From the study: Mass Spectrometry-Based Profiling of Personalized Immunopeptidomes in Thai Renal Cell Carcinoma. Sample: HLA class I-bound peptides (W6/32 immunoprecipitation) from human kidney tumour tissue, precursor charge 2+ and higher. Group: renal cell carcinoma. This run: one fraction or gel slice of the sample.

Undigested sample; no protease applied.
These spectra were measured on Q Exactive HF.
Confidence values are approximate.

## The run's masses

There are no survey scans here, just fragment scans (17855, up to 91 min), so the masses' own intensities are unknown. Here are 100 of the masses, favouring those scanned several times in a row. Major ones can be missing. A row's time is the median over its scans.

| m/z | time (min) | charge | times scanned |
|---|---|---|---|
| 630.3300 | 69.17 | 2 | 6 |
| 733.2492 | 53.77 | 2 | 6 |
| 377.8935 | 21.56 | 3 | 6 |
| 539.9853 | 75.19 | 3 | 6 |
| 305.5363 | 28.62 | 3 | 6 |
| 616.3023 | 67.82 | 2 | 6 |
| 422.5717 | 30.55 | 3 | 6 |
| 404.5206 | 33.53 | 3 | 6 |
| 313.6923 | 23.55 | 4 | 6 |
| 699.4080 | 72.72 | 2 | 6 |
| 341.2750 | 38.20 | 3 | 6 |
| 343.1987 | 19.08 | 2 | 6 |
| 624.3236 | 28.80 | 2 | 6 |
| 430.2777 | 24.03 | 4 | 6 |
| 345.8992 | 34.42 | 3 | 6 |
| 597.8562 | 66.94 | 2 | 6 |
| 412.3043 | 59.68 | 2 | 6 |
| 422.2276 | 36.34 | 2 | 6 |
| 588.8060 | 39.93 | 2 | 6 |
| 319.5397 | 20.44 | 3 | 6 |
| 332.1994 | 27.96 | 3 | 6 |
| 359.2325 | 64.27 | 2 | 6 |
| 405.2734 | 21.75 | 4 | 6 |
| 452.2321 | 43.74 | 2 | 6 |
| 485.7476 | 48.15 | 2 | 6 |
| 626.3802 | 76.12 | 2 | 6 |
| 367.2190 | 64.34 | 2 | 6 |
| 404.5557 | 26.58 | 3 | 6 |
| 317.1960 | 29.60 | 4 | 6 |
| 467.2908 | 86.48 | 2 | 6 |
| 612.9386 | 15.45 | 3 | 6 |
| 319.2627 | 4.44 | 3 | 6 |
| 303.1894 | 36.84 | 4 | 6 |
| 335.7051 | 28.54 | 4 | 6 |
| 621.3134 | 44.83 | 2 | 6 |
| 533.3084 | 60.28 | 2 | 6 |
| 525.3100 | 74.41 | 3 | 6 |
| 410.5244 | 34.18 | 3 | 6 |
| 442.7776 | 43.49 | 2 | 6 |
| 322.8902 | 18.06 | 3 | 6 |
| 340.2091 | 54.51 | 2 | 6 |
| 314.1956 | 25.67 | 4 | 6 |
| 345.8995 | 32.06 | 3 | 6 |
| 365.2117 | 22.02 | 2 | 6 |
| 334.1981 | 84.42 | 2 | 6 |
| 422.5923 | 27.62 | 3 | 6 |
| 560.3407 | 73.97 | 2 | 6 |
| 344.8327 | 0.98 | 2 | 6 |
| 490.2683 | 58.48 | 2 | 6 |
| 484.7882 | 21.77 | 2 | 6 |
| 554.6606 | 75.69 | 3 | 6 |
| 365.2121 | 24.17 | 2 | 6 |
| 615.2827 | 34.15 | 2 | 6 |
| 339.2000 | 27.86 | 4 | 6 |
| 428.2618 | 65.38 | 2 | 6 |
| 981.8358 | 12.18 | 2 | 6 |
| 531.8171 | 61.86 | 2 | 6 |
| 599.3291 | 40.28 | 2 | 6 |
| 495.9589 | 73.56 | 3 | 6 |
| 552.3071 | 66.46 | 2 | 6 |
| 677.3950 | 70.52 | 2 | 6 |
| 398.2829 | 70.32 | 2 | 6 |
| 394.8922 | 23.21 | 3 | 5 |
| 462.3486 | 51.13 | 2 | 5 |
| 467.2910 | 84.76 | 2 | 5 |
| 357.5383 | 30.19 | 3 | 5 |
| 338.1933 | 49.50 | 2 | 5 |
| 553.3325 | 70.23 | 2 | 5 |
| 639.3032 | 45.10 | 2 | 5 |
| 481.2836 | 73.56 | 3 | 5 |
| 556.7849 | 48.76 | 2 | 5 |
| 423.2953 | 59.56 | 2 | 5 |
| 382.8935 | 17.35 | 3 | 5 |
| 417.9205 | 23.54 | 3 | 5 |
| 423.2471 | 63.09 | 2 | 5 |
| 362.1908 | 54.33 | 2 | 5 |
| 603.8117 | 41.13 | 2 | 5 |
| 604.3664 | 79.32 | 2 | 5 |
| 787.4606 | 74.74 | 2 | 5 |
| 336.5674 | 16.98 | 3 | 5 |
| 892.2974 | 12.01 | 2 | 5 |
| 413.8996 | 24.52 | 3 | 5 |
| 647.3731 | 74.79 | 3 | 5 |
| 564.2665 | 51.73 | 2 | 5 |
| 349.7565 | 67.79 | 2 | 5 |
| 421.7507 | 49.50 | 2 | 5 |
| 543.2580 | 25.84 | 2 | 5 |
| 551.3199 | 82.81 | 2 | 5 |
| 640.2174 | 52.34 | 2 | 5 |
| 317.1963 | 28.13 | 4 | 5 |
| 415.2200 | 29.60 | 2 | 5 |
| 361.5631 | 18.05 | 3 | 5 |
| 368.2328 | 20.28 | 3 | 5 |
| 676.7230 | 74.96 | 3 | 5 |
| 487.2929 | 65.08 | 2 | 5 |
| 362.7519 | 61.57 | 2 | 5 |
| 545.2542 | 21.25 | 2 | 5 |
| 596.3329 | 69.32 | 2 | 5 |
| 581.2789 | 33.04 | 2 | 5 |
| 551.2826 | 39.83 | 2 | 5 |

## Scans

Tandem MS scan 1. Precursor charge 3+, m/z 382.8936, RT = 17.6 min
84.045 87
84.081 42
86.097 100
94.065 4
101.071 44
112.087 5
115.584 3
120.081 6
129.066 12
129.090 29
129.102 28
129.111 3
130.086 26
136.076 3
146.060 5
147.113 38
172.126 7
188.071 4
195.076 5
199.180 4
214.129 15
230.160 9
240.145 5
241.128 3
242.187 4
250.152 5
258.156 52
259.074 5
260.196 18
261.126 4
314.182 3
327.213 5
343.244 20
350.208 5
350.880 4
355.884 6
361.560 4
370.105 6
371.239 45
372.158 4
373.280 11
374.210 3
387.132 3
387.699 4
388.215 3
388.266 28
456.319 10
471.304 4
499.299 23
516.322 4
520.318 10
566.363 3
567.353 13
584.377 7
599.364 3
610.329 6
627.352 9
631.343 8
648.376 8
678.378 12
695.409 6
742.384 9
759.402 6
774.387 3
Proposed peptide: RTLQQM[Oxidation]LLK - 99%
Peak labels: 84.045: immonium Q-NH3, 84.081: immonium K-NH3, 86.097: immonium L/I, 101.071: immonium Q, 112.087: immonium R-NH3, 129.102: y1-H2O+, 129.111: a1+, 130.086: y1-NH3+, 147.113: y1+, 230.160: a2+, 240.145: b2-H2O+, 241.128: b2-NH3+, 242.187: y2-H2O+, 250.152: b4++, 258.156: b2+, 260.196: y2+, 261.126: internal M[Oxidation]L, 314.182: b5++, 343.244: a3+, 361.560: parent-CH4SO+++, 371.239: b3+, 373.280: y3+, 374.210: internal M[Oxidation]LL, 387.699: b6++, 456.319: y4-CH4SO+, 471.304: a4+, 499.299: b4+, 520.318: y4+, 584.377: y5-CH4SO+, 599.364: a5+, 610.329: b5-NH3+, 627.352: b5+, 631.343: y5-NH3+, 648.376: y5+, 759.402: y6-NH3+, 774.387: b6+

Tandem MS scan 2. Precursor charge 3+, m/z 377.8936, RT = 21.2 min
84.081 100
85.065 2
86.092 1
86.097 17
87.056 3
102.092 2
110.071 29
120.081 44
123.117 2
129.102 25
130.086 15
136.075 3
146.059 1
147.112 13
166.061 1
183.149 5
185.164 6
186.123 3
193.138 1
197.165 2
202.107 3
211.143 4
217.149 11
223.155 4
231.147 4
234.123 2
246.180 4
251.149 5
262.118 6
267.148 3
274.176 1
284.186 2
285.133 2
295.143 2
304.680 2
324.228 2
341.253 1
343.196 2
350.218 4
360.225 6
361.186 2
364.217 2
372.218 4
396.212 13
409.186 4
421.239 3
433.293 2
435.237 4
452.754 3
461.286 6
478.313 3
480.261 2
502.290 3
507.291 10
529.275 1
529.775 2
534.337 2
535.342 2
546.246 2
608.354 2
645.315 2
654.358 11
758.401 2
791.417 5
Proposed peptide: KVLHFFNVK - 99%
Peak labels: 84.081: immonium K-NH3, 86.097: immonium L/I, 87.056: immonium N, 110.071: immonium H, 120.081: immonium F, 129.102: y1-H2O+, 130.086: y1-NH3+, 147.112: y1+, 211.143: b2-NH3+, 223.155: internal LH-CO, 231.147: b4-NH3++, 234.123: internal FN-CO, 246.180: y2+, 251.149: internal LH, 262.118: internal FN, 267.148: internal FF-CO, 285.133: internal HF, 295.143: internal FF, 304.680: b5-NH3++, 324.228: b3-NH3+, 341.253: b3+, 343.196: y3-NH3+, 350.218: internal VLH, 360.225: y3+, 361.186: internal FNV, 372.218: parent-NH3+++, 396.212: y6++, 409.186: internal FFN, 435.237: b7-NH3++, 452.754: y7++, 461.286: b4-NH3+, 478.313: b4+, 502.290: y8++, 507.291: y4+, 546.246: internal HFFN, 608.354: b5-NH3+, 654.358: y5+, 791.417: y6+

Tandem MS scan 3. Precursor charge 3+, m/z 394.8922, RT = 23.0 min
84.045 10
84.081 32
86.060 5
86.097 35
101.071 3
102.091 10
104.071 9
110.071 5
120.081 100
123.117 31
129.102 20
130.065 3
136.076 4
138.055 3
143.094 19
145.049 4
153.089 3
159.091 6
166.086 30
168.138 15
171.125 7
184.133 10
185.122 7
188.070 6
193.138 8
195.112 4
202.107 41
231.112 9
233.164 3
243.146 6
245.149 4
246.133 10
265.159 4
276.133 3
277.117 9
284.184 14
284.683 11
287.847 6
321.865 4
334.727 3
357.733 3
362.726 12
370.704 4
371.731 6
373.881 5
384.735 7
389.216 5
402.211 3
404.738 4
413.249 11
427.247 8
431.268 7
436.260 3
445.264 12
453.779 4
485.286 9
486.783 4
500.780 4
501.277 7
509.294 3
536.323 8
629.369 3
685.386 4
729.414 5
Proposed peptide: RTKDKLFQF - 99%
Peak labels: 84.045: immonium Q-NH3, 84.081: immonium K-NH3, 86.097: immonium L/I, 101.071: immonium Q, 120.081: immonium F, 166.086: y1+, 276.133: y2-H2O+, 277.117: y2-NH3+, 362.726: b6-H2O++, 371.731: b6++, 389.216: parent-NH3+++, 436.260: b7-H2O++, 445.264: b7++, 500.780: b8-NH3++, 501.277: b4+, 509.294: b8++, 629.369: b5+

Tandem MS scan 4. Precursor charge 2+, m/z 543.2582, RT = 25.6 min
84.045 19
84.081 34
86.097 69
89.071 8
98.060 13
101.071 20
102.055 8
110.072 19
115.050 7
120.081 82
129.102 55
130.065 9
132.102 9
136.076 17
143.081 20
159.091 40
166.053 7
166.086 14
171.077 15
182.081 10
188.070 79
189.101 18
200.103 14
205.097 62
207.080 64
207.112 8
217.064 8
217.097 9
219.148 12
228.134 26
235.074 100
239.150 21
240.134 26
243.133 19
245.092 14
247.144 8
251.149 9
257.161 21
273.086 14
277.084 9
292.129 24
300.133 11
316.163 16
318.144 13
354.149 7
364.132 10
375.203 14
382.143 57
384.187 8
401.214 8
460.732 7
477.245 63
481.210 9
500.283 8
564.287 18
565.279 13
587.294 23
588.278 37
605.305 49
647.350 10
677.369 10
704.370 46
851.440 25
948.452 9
Proposed peptide: M[Oxidation]SFVQKGSW - 99%
Peak labels: 84.045: immonium Q-NH3, 84.081: immonium K-NH3, 101.071: immonium Q, 120.081: immonium F, 159.091: immonium W, 171.077: b2-CH4SO+, 205.097: y1+, 207.080: a2+, 217.064: b2-H2O+, 219.148: internal FV-CO, 228.134: internal VQ, 235.074: b2+, 247.144: internal FV, 257.161: internal QK, 292.129: y2+, 318.144: b3-CH4SO+, 354.149: a3+, 364.132: b3-H2O+, 375.203: internal FVQ, 382.143: b3+, 401.214: internal QKGS, 460.732: y8-H2O++, 477.245: y4+, 481.210: b4+, 587.294: y5-H2O+, 588.278: y5-NH3+, 605.305: y5+, 704.370: y6+, 851.440: y7+

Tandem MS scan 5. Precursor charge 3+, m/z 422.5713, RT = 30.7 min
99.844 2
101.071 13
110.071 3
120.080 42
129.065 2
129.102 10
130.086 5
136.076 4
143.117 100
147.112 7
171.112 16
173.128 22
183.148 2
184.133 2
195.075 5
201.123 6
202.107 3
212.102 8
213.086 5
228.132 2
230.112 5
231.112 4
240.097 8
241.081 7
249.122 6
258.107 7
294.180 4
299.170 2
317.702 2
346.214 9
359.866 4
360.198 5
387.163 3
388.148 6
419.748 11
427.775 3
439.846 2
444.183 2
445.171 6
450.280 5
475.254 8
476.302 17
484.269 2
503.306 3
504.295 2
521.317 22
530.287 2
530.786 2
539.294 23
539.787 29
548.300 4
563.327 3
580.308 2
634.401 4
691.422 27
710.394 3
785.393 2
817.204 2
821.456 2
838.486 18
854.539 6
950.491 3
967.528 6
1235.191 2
Proposed peptide: AVQEFGLARFK - 99%
Peak labels: 101.071: immonium Q, 120.080: immonium F, 129.102: y1-H2O+, 130.086: y1-NH3+, 143.117: a2+, 147.112: y1+, 171.112: b2+, 228.132: internal VQ, 230.112: internal QE-CO, 240.097: internal QE-H2O, 258.107: internal QE, 294.180: y2+, 299.170: b3+, 317.702: y5++, 346.214: y6++, 419.748: y7++, 450.280: y3+, 484.269: y8++, 503.306: y4-H2O+, 504.295: y4-NH3+, 521.317: y4+, 539.294: y9-H2O++, 539.787: y9-NH3++, 548.300: y9++, 634.401: y5+, 691.422: y6+, 821.456: y7-NH3+, 838.486: y7+, 967.528: y8+

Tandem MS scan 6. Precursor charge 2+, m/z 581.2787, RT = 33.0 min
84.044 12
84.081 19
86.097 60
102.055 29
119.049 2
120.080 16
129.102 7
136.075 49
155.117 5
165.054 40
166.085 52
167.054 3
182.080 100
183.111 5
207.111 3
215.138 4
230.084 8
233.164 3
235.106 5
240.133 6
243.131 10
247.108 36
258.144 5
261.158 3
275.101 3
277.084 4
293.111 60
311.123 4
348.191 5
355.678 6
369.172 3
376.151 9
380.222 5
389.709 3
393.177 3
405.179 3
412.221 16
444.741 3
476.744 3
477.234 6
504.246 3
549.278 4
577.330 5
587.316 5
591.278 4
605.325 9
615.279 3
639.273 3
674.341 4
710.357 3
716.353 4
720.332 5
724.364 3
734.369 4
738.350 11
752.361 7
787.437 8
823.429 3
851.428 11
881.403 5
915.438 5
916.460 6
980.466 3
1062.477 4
Proposed peptide: VM[Oxidation]EKSFLEY - 99%
Peak labels: 84.044: immonium E-H2O, 84.081: immonium K-NH3, 86.097: immonium L/I, 102.055: immonium E, 120.080: immonium F, 136.075: immonium Y, 182.080: y1+, 183.111: b2-CH4SO+, 207.111: internal SF-CO, 215.138: internal LE-CO, 233.164: internal FL-CO, 235.106: internal SF, 240.133: internal EK-H2O, 243.131: internal LE, 247.108: b2+, 258.144: internal EK, 261.158: internal FL, 277.084: internal M[Oxidation]E, 293.111: y2-H2O+, 311.123: y2+, 348.191: internal SFL, 376.151: b3+, 405.179: internal M[Oxidation]EK, 477.234: internal SFLE, 504.246: b4+, 549.278: parent-CH4SO++, 591.278: b5+, 674.341: b6-CH4SO+, 710.357: a6+, 720.332: b6-H2O+, 738.350: b6+, 787.437: b7-CH4SO+, 823.429: a7+, 851.428: b7+, 915.438: y7+, 916.460: b8-CH4SO+, 980.466: b8+, 1062.477: y8+

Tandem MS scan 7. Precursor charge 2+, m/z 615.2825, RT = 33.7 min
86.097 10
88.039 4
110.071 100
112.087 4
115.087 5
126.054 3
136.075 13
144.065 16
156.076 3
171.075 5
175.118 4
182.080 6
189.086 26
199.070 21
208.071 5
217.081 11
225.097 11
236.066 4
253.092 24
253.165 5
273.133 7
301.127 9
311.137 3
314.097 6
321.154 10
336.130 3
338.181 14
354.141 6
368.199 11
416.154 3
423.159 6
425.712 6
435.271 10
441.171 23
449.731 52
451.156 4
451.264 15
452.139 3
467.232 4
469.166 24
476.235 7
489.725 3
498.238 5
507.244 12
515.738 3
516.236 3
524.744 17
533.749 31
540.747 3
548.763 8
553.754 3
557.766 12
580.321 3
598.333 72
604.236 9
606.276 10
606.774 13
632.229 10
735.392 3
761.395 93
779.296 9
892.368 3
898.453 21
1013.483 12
Proposed peptide: DTDHYFLRY - 99%
Peak labels: 86.097: immonium L/I, 88.039: a1+, 110.071: immonium H, 112.087: immonium R-NH3, 136.075: immonium Y, 182.080: y1+, 189.086: a2+, 199.070: b2-H2O+, 217.081: b2+, 225.097: internal DH-CO, 253.092: internal DH, 273.133: internal HY-CO, 301.127: internal HY, 311.137: internal YF, 314.097: b3-H2O+, 321.154: y2-NH3+, 336.130: internal TDH-H2O, 338.181: y2+, 354.141: internal TDH, 416.154: internal DHY, 441.171: a4+, 449.731: y6++, 451.156: b4-H2O+, 451.264: y3+, 469.166: b4+, 498.238: y7-H2O++, 507.244: y7++, 515.738: b8-H2O++, 516.236: b8-NH3++, 524.744: b8++, 548.763: y8-H2O++, 557.766: y8++, 580.321: y4-H2O+, 598.333: y4+, 604.236: a5+, 606.276: parent-H2O++, 606.774: parent-H2O++ iso1, 632.229: b5+, 761.395: y5+, 779.296: b6+, 898.453: y6+, 1013.483: y7+

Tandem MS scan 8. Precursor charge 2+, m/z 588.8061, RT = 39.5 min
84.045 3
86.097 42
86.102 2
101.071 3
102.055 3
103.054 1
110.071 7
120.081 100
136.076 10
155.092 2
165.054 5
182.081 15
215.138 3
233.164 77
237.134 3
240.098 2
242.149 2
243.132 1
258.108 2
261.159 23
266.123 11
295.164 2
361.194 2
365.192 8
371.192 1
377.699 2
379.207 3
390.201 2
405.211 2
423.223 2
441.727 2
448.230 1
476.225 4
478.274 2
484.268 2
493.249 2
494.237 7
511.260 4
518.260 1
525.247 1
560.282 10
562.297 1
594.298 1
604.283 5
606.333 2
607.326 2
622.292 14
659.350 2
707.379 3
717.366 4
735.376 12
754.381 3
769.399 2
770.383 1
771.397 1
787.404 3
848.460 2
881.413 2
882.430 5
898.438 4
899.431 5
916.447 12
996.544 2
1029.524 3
Proposed peptide: FLEQVHQLY - 99%
Peak labels: 84.045: immonium E-H2O, 86.097: immonium L/I, 101.071: immonium Q, 102.055: immonium E, 110.071: immonium H, 120.081: immonium F, 136.076: immonium Y, 182.081: y1+, 215.138: internal LE-CO, 233.164: a2+, 237.134: internal VH, 240.098: internal EQ-H2O, 242.149: internal QL, 243.132: internal LE, 258.108: internal EQ, 261.159: b2+, 266.123: internal HQ, 295.164: y2+, 365.192: internal QVH, 371.192: internal LEQ, 377.699: b6++, 379.207: internal HQL, 390.201: b3+, 405.211: y3-H2O+, 423.223: y3+, 441.727: b7++, 478.274: internal VHQL, 493.249: internal QVHQ, 494.237: internal EQVH, 518.260: b4+, 560.282: y4+, 659.350: y5+, 754.381: b6+, 770.383: y6-NH3+, 787.404: y6+, 898.438: y7-H2O+, 899.431: y7-NH3+, 916.447: y7+, 1029.524: y8+

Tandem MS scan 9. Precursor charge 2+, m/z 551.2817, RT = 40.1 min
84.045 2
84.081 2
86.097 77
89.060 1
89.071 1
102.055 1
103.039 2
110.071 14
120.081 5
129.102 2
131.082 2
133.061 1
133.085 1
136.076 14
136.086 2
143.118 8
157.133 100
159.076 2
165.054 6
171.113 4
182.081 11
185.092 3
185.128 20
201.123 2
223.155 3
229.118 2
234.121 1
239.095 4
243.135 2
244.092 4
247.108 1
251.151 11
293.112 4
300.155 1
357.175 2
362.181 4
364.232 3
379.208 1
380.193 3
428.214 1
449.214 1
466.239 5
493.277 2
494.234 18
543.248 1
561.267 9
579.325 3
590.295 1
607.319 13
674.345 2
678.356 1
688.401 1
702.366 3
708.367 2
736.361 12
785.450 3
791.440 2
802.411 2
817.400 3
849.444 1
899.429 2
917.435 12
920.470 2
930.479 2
Proposed peptide: AIDQLHLEY - 99%
Peak labels: 84.045: immonium E-H2O, 86.097: immonium L/I, 102.055: immonium E, 110.071: immonium H, 136.076: immonium Y, 157.133: a2+, 182.081: y1+, 185.128: b2+, 201.123: internal ID-CO, 223.155: internal LH-CO, 229.118: internal ID, 243.135: internal LE, 244.092: internal DQ, 251.151: internal LH, 293.112: y2-H2O+, 300.155: b3+, 357.175: internal IDQ, 362.181: internal HLE-H2O, 364.232: internal LHL, 379.208: internal QLH, 380.193: internal HLE, 428.214: b4+, 493.277: internal LHLE, 494.234: internal DQLH, 543.248: y4-H2O+, 561.267: y4+, 674.345: y5+, 678.356: b6+, 791.440: b7+, 802.411: y6+, 899.429: y7-H2O+, 917.435: y7+

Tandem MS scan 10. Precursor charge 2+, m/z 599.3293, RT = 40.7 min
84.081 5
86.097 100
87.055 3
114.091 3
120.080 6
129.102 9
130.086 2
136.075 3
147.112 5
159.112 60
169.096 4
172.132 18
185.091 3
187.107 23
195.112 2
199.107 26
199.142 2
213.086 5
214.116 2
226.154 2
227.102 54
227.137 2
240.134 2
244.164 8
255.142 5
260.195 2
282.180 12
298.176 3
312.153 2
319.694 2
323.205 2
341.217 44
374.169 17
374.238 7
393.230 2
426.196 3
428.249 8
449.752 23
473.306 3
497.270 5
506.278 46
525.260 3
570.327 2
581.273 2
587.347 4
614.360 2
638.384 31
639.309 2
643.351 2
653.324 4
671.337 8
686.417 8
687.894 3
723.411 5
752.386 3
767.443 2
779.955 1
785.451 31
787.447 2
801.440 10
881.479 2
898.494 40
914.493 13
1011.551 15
Proposed peptide: SVPEFPLSPPK - 99%
Peak labels: 84.081: immonium K-NH3, 86.097: immonium L/I, 120.080: immonium F, 129.102: y1-H2O+, 130.086: y1-NH3+, 147.112: y1+, 159.112: a2+, 169.096: b2-H2O+, 185.091: internal SP, 187.107: b2+, 195.112: internal PP, 199.107: internal PE-CO, 226.154: y2-H2O+, 227.102: internal PE, 227.137: y2-NH3+, 244.164: y2+, 298.176: internal PLS, 319.694: y6++, 323.205: y3-H2O+, 341.217: y3+, 374.169: internal PEF, 393.230: y7++, 428.249: y4+, 497.270: y9-H2O++, 506.278: y9++, 638.384: y6+, 639.309: b6-H2O+, 671.337: internal PEFPLS, 767.443: y7-H2O+, 785.451: y7+, 914.493: y8+, 1011.551: y9+

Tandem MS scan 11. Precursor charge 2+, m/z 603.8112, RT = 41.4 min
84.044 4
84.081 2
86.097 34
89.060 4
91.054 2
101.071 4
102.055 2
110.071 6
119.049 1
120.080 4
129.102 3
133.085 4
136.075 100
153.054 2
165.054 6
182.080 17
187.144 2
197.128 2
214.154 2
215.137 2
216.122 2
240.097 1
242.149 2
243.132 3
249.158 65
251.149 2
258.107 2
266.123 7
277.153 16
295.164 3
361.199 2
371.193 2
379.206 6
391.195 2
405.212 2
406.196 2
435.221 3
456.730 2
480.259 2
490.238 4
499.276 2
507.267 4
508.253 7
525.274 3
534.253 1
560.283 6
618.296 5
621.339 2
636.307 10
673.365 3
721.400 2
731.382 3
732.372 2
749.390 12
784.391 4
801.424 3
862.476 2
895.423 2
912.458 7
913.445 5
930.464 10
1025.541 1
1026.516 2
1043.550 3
Proposed peptide: YLEQLHQLY - 99%
Peak labels: 84.044: immonium E-H2O, 86.097: immonium L/I, 101.071: immonium Q, 102.055: immonium E, 110.071: immonium H, 136.075: immonium Y, 182.080: y1+, 214.154: internal QL-CO, 215.137: internal LE-CO, 240.097: internal EQ-H2O, 242.149: internal QL, 243.132: internal LE, 249.158: a2+, 251.149: internal LH, 258.107: internal EQ, 266.123: internal HQ, 277.153: b2+, 295.164: y2+, 371.193: internal LEQ, 379.206: internal QLH, 405.212: y3-H2O+, 406.196: b3+, 456.730: b7++, 507.267: internal QLHQ, 508.253: internal EQLH, 534.253: b4+, 560.283: y4+, 673.365: y5+, 784.391: b6+, 801.424: y6+, 895.423: b7-NH3+, 912.458: b7+, 913.445: y7-NH3+, 930.464: y7+, 1025.541: b8+, 1026.516: y8-NH3+, 1043.550: y8+

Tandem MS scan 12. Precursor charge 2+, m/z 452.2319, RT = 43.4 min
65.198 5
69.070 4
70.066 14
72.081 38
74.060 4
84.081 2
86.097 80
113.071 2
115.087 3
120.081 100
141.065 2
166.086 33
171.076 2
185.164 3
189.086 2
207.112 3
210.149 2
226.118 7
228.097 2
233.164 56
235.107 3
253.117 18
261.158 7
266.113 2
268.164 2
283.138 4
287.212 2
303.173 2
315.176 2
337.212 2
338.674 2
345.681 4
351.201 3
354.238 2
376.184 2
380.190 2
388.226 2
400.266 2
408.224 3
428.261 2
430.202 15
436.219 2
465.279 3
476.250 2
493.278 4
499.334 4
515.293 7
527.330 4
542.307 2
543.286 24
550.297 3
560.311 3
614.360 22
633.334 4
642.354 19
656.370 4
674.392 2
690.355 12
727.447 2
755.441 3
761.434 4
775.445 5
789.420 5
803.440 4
Proposed peptide: PQGPLGTSF - 99%
Peak labels: 70.066: immonium P, 74.060: immonium T, 86.097: immonium L/I, 120.081: immonium F, 166.086: y1+, 171.076: internal TS-H2O, 189.086: internal TS, 226.118: b2+, 235.107: y2-H2O+, 253.117: y2+, 266.113: b3-NH3+, 268.164: internal GPL, 283.138: b3+, 380.190: b4+, 465.279: a5+, 476.250: b5-NH3+, 493.278: b5+, 550.297: b6+, 633.334: b7-H2O+

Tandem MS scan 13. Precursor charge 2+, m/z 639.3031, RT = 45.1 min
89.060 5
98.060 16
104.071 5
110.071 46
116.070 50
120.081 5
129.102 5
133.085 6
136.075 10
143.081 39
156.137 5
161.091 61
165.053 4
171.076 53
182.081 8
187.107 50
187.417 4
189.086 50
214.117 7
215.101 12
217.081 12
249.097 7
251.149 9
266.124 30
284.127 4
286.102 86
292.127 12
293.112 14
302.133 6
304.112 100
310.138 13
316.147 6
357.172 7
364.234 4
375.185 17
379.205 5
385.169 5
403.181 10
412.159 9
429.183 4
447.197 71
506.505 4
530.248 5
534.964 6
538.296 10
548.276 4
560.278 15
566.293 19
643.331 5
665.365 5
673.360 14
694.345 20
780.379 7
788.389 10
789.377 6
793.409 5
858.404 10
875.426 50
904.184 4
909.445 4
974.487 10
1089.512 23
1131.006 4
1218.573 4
Proposed peptide: STDVSDLLHQY - 99%
Peak labels: 110.071: immonium H, 136.075: immonium Y, 161.091: a2+, 171.076: b2-H2O+, 182.081: y1+, 187.107: internal VS, 189.086: b2+, 215.101: internal DV, 217.081: internal TD, 251.149: internal LH, 266.124: internal HQ, 284.127: internal DVS-H2O, 286.102: b3-H2O+, 292.127: y2-H2O+, 293.112: y2-NH3+, 302.133: internal DVS, 304.112: b3+, 310.138: y2+, 316.147: internal TDV, 364.234: internal LLH, 375.185: a4+, 379.205: internal LHQ, 385.169: b4-H2O+, 403.181: b4+, 429.183: y3-H2O+, 447.197: y3+, 560.278: y4+, 673.360: y5+, 788.389: y6+, 875.426: y7+, 974.487: y8+, 1089.512: y9+

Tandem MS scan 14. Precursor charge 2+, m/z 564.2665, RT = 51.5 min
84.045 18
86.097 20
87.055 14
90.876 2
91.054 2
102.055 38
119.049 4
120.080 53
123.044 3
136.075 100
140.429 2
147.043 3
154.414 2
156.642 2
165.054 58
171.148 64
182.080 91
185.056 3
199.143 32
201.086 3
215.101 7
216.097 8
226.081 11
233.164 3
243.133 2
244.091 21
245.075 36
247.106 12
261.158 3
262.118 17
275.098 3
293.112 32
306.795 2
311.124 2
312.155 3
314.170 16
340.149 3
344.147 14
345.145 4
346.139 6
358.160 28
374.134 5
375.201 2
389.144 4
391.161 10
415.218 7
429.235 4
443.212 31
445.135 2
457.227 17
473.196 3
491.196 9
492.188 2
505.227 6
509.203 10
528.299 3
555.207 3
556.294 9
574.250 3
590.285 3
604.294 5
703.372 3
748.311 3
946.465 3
Proposed peptide: VVDEIFNEY - 99%
Peak labels: 84.045: immonium E-H2O, 86.097: immonium L/I, 87.055: immonium N, 102.055: immonium E, 120.080: immonium F, 136.075: immonium Y, 171.148: a2+, 182.080: y1+, 199.143: b2+, 215.101: internal VD, 216.097: internal NE-CO, 226.081: internal NE-H2O, 233.164: internal IF-CO, 243.133: internal EI, 244.091: internal NE, 245.075: internal DE, 261.158: internal IF, 262.118: internal FN, 293.112: y2-H2O+, 311.124: y2+, 314.170: b3+, 340.149: internal DEI-H2O, 344.147: internal VDE, 345.145: internal VDE iso1, 358.160: internal DEI, 375.201: internal IFN, 391.161: internal FNE, 415.218: a4+, 443.212: b4+, 457.227: internal VDEI, 505.227: internal DEIF, 528.299: a5+, 555.207: y4-NH3+, 556.294: b5+

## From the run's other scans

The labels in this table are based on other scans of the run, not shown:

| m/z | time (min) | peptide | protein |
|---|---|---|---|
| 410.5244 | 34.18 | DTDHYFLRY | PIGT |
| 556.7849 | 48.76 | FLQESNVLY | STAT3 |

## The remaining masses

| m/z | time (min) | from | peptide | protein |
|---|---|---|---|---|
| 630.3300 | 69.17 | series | likely an ethoxylated polymer, in a series with steps of C2H4O | - |
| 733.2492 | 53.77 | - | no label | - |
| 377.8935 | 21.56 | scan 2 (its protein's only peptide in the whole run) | KVLHFFNVK | SEC24D (rests on one peptide) |
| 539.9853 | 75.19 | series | likely an ethoxylated polymer, in a series with steps of C2H4O | - |
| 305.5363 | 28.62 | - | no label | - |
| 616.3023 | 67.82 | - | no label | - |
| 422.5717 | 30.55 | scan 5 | AVQEFGLARFK | PRELID1 |
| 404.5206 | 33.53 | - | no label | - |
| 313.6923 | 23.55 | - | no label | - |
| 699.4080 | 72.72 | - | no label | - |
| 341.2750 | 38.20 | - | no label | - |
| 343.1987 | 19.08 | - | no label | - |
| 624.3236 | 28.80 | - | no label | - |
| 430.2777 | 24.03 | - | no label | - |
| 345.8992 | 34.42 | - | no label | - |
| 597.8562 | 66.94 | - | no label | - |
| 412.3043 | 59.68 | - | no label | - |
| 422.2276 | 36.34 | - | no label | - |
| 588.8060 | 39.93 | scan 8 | FLEQVHQLY | STAT1 |
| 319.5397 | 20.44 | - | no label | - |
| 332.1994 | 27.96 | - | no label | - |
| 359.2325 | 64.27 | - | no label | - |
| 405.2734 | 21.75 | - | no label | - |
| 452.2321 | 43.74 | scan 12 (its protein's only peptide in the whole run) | PQGPLGTSF | TXNIP (rests on one peptide) |
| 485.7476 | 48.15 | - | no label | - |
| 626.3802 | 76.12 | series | likely an ethoxylated polymer, in a series with steps of C2H4O | - |
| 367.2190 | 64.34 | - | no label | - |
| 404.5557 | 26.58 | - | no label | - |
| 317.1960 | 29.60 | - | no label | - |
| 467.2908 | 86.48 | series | likely an ethoxylated polymer, in a series with steps of C2H4O | - |
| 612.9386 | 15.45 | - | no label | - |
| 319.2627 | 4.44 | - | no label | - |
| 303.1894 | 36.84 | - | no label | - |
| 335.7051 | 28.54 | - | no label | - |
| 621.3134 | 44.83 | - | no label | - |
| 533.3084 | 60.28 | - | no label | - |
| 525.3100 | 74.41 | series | likely an ethoxylated polymer, in a series with steps of C2H4O | - |
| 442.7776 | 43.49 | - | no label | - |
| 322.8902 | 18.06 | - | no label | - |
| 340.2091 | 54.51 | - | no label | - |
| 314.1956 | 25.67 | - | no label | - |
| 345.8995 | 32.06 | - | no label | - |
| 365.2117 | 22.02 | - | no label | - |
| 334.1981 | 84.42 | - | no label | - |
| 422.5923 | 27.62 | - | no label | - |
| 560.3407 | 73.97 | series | likely an ethoxylated polymer, in a series with steps of C2H4O | - |
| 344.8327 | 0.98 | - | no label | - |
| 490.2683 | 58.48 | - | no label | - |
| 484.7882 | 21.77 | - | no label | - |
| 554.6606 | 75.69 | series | likely an ethoxylated polymer, in a series with steps of C2H4O | - |
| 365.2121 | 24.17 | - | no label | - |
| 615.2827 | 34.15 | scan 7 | DTDHYFLRY | PIGT |
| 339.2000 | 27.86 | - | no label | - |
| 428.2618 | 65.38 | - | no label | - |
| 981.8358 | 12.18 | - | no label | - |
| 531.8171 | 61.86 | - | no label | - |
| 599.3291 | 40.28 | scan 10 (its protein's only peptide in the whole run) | SVPEFPLSPPK | STMN1 (rests on one peptide) |
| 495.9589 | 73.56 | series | likely an ethoxylated polymer, in a series with steps of C2H4O | - |
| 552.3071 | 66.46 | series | likely an ethoxylated polymer, in a series with steps of C2H4O | - |
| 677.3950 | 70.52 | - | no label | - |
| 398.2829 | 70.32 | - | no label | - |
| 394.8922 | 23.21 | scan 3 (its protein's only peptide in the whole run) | RTKDKLFQF | TCIM (rests on one peptide) |
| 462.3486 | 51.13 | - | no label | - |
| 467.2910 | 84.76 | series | likely an ethoxylated polymer, in a series with steps of C2H4O | - |
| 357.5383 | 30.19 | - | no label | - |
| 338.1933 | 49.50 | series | likely an ethoxylated polymer, in a series with steps of C2H4O | - |
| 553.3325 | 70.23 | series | likely an ethoxylated polymer, in a series with steps of C2H4O | - |
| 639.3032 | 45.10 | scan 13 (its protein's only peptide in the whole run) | STDVSDLLHQY | PSMB8 (rests on one peptide) |
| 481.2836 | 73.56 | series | likely an ethoxylated polymer, in a series with steps of C2H4O | - |
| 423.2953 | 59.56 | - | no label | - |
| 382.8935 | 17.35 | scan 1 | RTLQQM[Oxidation]LLK | ITPR3 |
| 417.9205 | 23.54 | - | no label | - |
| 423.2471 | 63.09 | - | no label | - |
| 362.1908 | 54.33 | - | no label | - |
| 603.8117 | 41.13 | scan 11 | YLEQLHQLY | STAT3 |
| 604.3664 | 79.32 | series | likely an ethoxylated polymer, in a series with steps of C2H4O | - |
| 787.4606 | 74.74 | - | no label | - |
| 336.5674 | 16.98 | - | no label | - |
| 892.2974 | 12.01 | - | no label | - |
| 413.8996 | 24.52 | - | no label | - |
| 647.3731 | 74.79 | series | likely an ethoxylated polymer, in a series with steps of C2H4O | - |
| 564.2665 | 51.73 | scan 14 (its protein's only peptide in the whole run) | VVDEIFNEY | RTCB (rests on one peptide) |
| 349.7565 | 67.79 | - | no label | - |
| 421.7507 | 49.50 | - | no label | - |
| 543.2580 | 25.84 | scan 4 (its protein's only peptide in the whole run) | M[Oxidation]SFVQKGSW | COL3A1 (rests on one peptide) |
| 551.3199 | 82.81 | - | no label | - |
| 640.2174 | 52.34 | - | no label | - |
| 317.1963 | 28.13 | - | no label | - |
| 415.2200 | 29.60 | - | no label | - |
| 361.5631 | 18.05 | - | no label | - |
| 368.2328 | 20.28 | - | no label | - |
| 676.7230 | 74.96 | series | likely an ethoxylated polymer, in a series with steps of C2H4O | - |
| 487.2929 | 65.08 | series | likely an ethoxylated polymer, in a series with steps of C2H4O | - |
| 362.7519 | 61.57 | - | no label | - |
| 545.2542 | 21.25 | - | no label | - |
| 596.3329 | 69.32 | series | likely an ethoxylated polymer, in a series with steps of C2H4O | - |
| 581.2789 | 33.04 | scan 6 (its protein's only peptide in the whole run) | VM[Oxidation]EKSFLEY | UBE2Z (rests on one peptide) |
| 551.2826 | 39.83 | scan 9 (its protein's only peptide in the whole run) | AIDQLHLEY | ACTN4 (rests on one peptide) |

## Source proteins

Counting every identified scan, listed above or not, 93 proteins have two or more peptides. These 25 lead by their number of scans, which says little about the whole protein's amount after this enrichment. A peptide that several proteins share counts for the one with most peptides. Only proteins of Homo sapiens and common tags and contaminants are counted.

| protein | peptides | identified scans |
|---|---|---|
| GPI-anchor transamidase component PIGT (PIGT, Q969N2) | 2 | 16 |
| Perilipin-2 (PLIN2, Q99541) | 4 | 15 |
| Nesprin-2 (SYNE2, Q8WXH0) | 5 | 13 |
| Catenin alpha-1 (CTNNA1, P35221) | 4 | 13 |
| PRELI domain-containing protein 1, mitochondrial (PRELID1, Q9Y255) | 2 | 12 |
| Myosin-9 (MYH9, P35579) | 2 | 12 |
| Signal transducer and activator of transcription 3 (STAT3, P40763) | 3 | 10 |
| Histone H4 (H4C1, P62805) | 2 | 10 |
| Filamin-A (FLNA, P21333) | 2 | 10 |
| HLA class II histocompatibility antigen, DR alpha chain (HLA-DRA, P01903) | 2 | 10 |
| Collagen alpha-2(VI) chain (COL6A2, P12110) | 3 | 9 |
| E3 ubiquitin-protein ligase RNF213 (RNF213, Q63HN8) | 6 | 8 |
| Clathrin heavy chain 1 (CLTC, Q00610) | 5 | 8 |
| Integrin alpha-V (ITGAV, P06756) | 3 | 8 |
| AP-1 complex subunit beta-1 (AP1B1, Q10567) | 4 | 7 |
| Actin, cytoplasmic 2 (ACTG1, P63261) (or a close relative) | 2 | 7 |
| Talin-1 (TLN1, Q9Y490) | 4 | 6 |
| Histone-binding protein RBBP4 (RBBP4, Q09028) (or a close relative) | 3 | 6 |
| Sterol carrier protein 2 (SCP2, P22307) | 3 | 6 |
| Inositol 1,4,5-trisphosphate-gated calcium channel ITPR3 (ITPR3, Q14573) | 2 | 6 |
| Pre-mRNA-processing-splicing factor 8 (PRPF8, Q6P2Q9) | 2 | 6 |
| Transgelin (TAGLN, Q01995) | 2 | 6 |
| Transmembrane 6 superfamily member 1 (TM6SF1, Q9BZW5) | 2 | 6 |
| Acyl-CoA dehydrogenase family member 10 (ACAD10, Q6JQN1) | 2 | 6 |
| Albumin (ALB, P02769, Bos taurus), a common contaminant | 2 | 6 |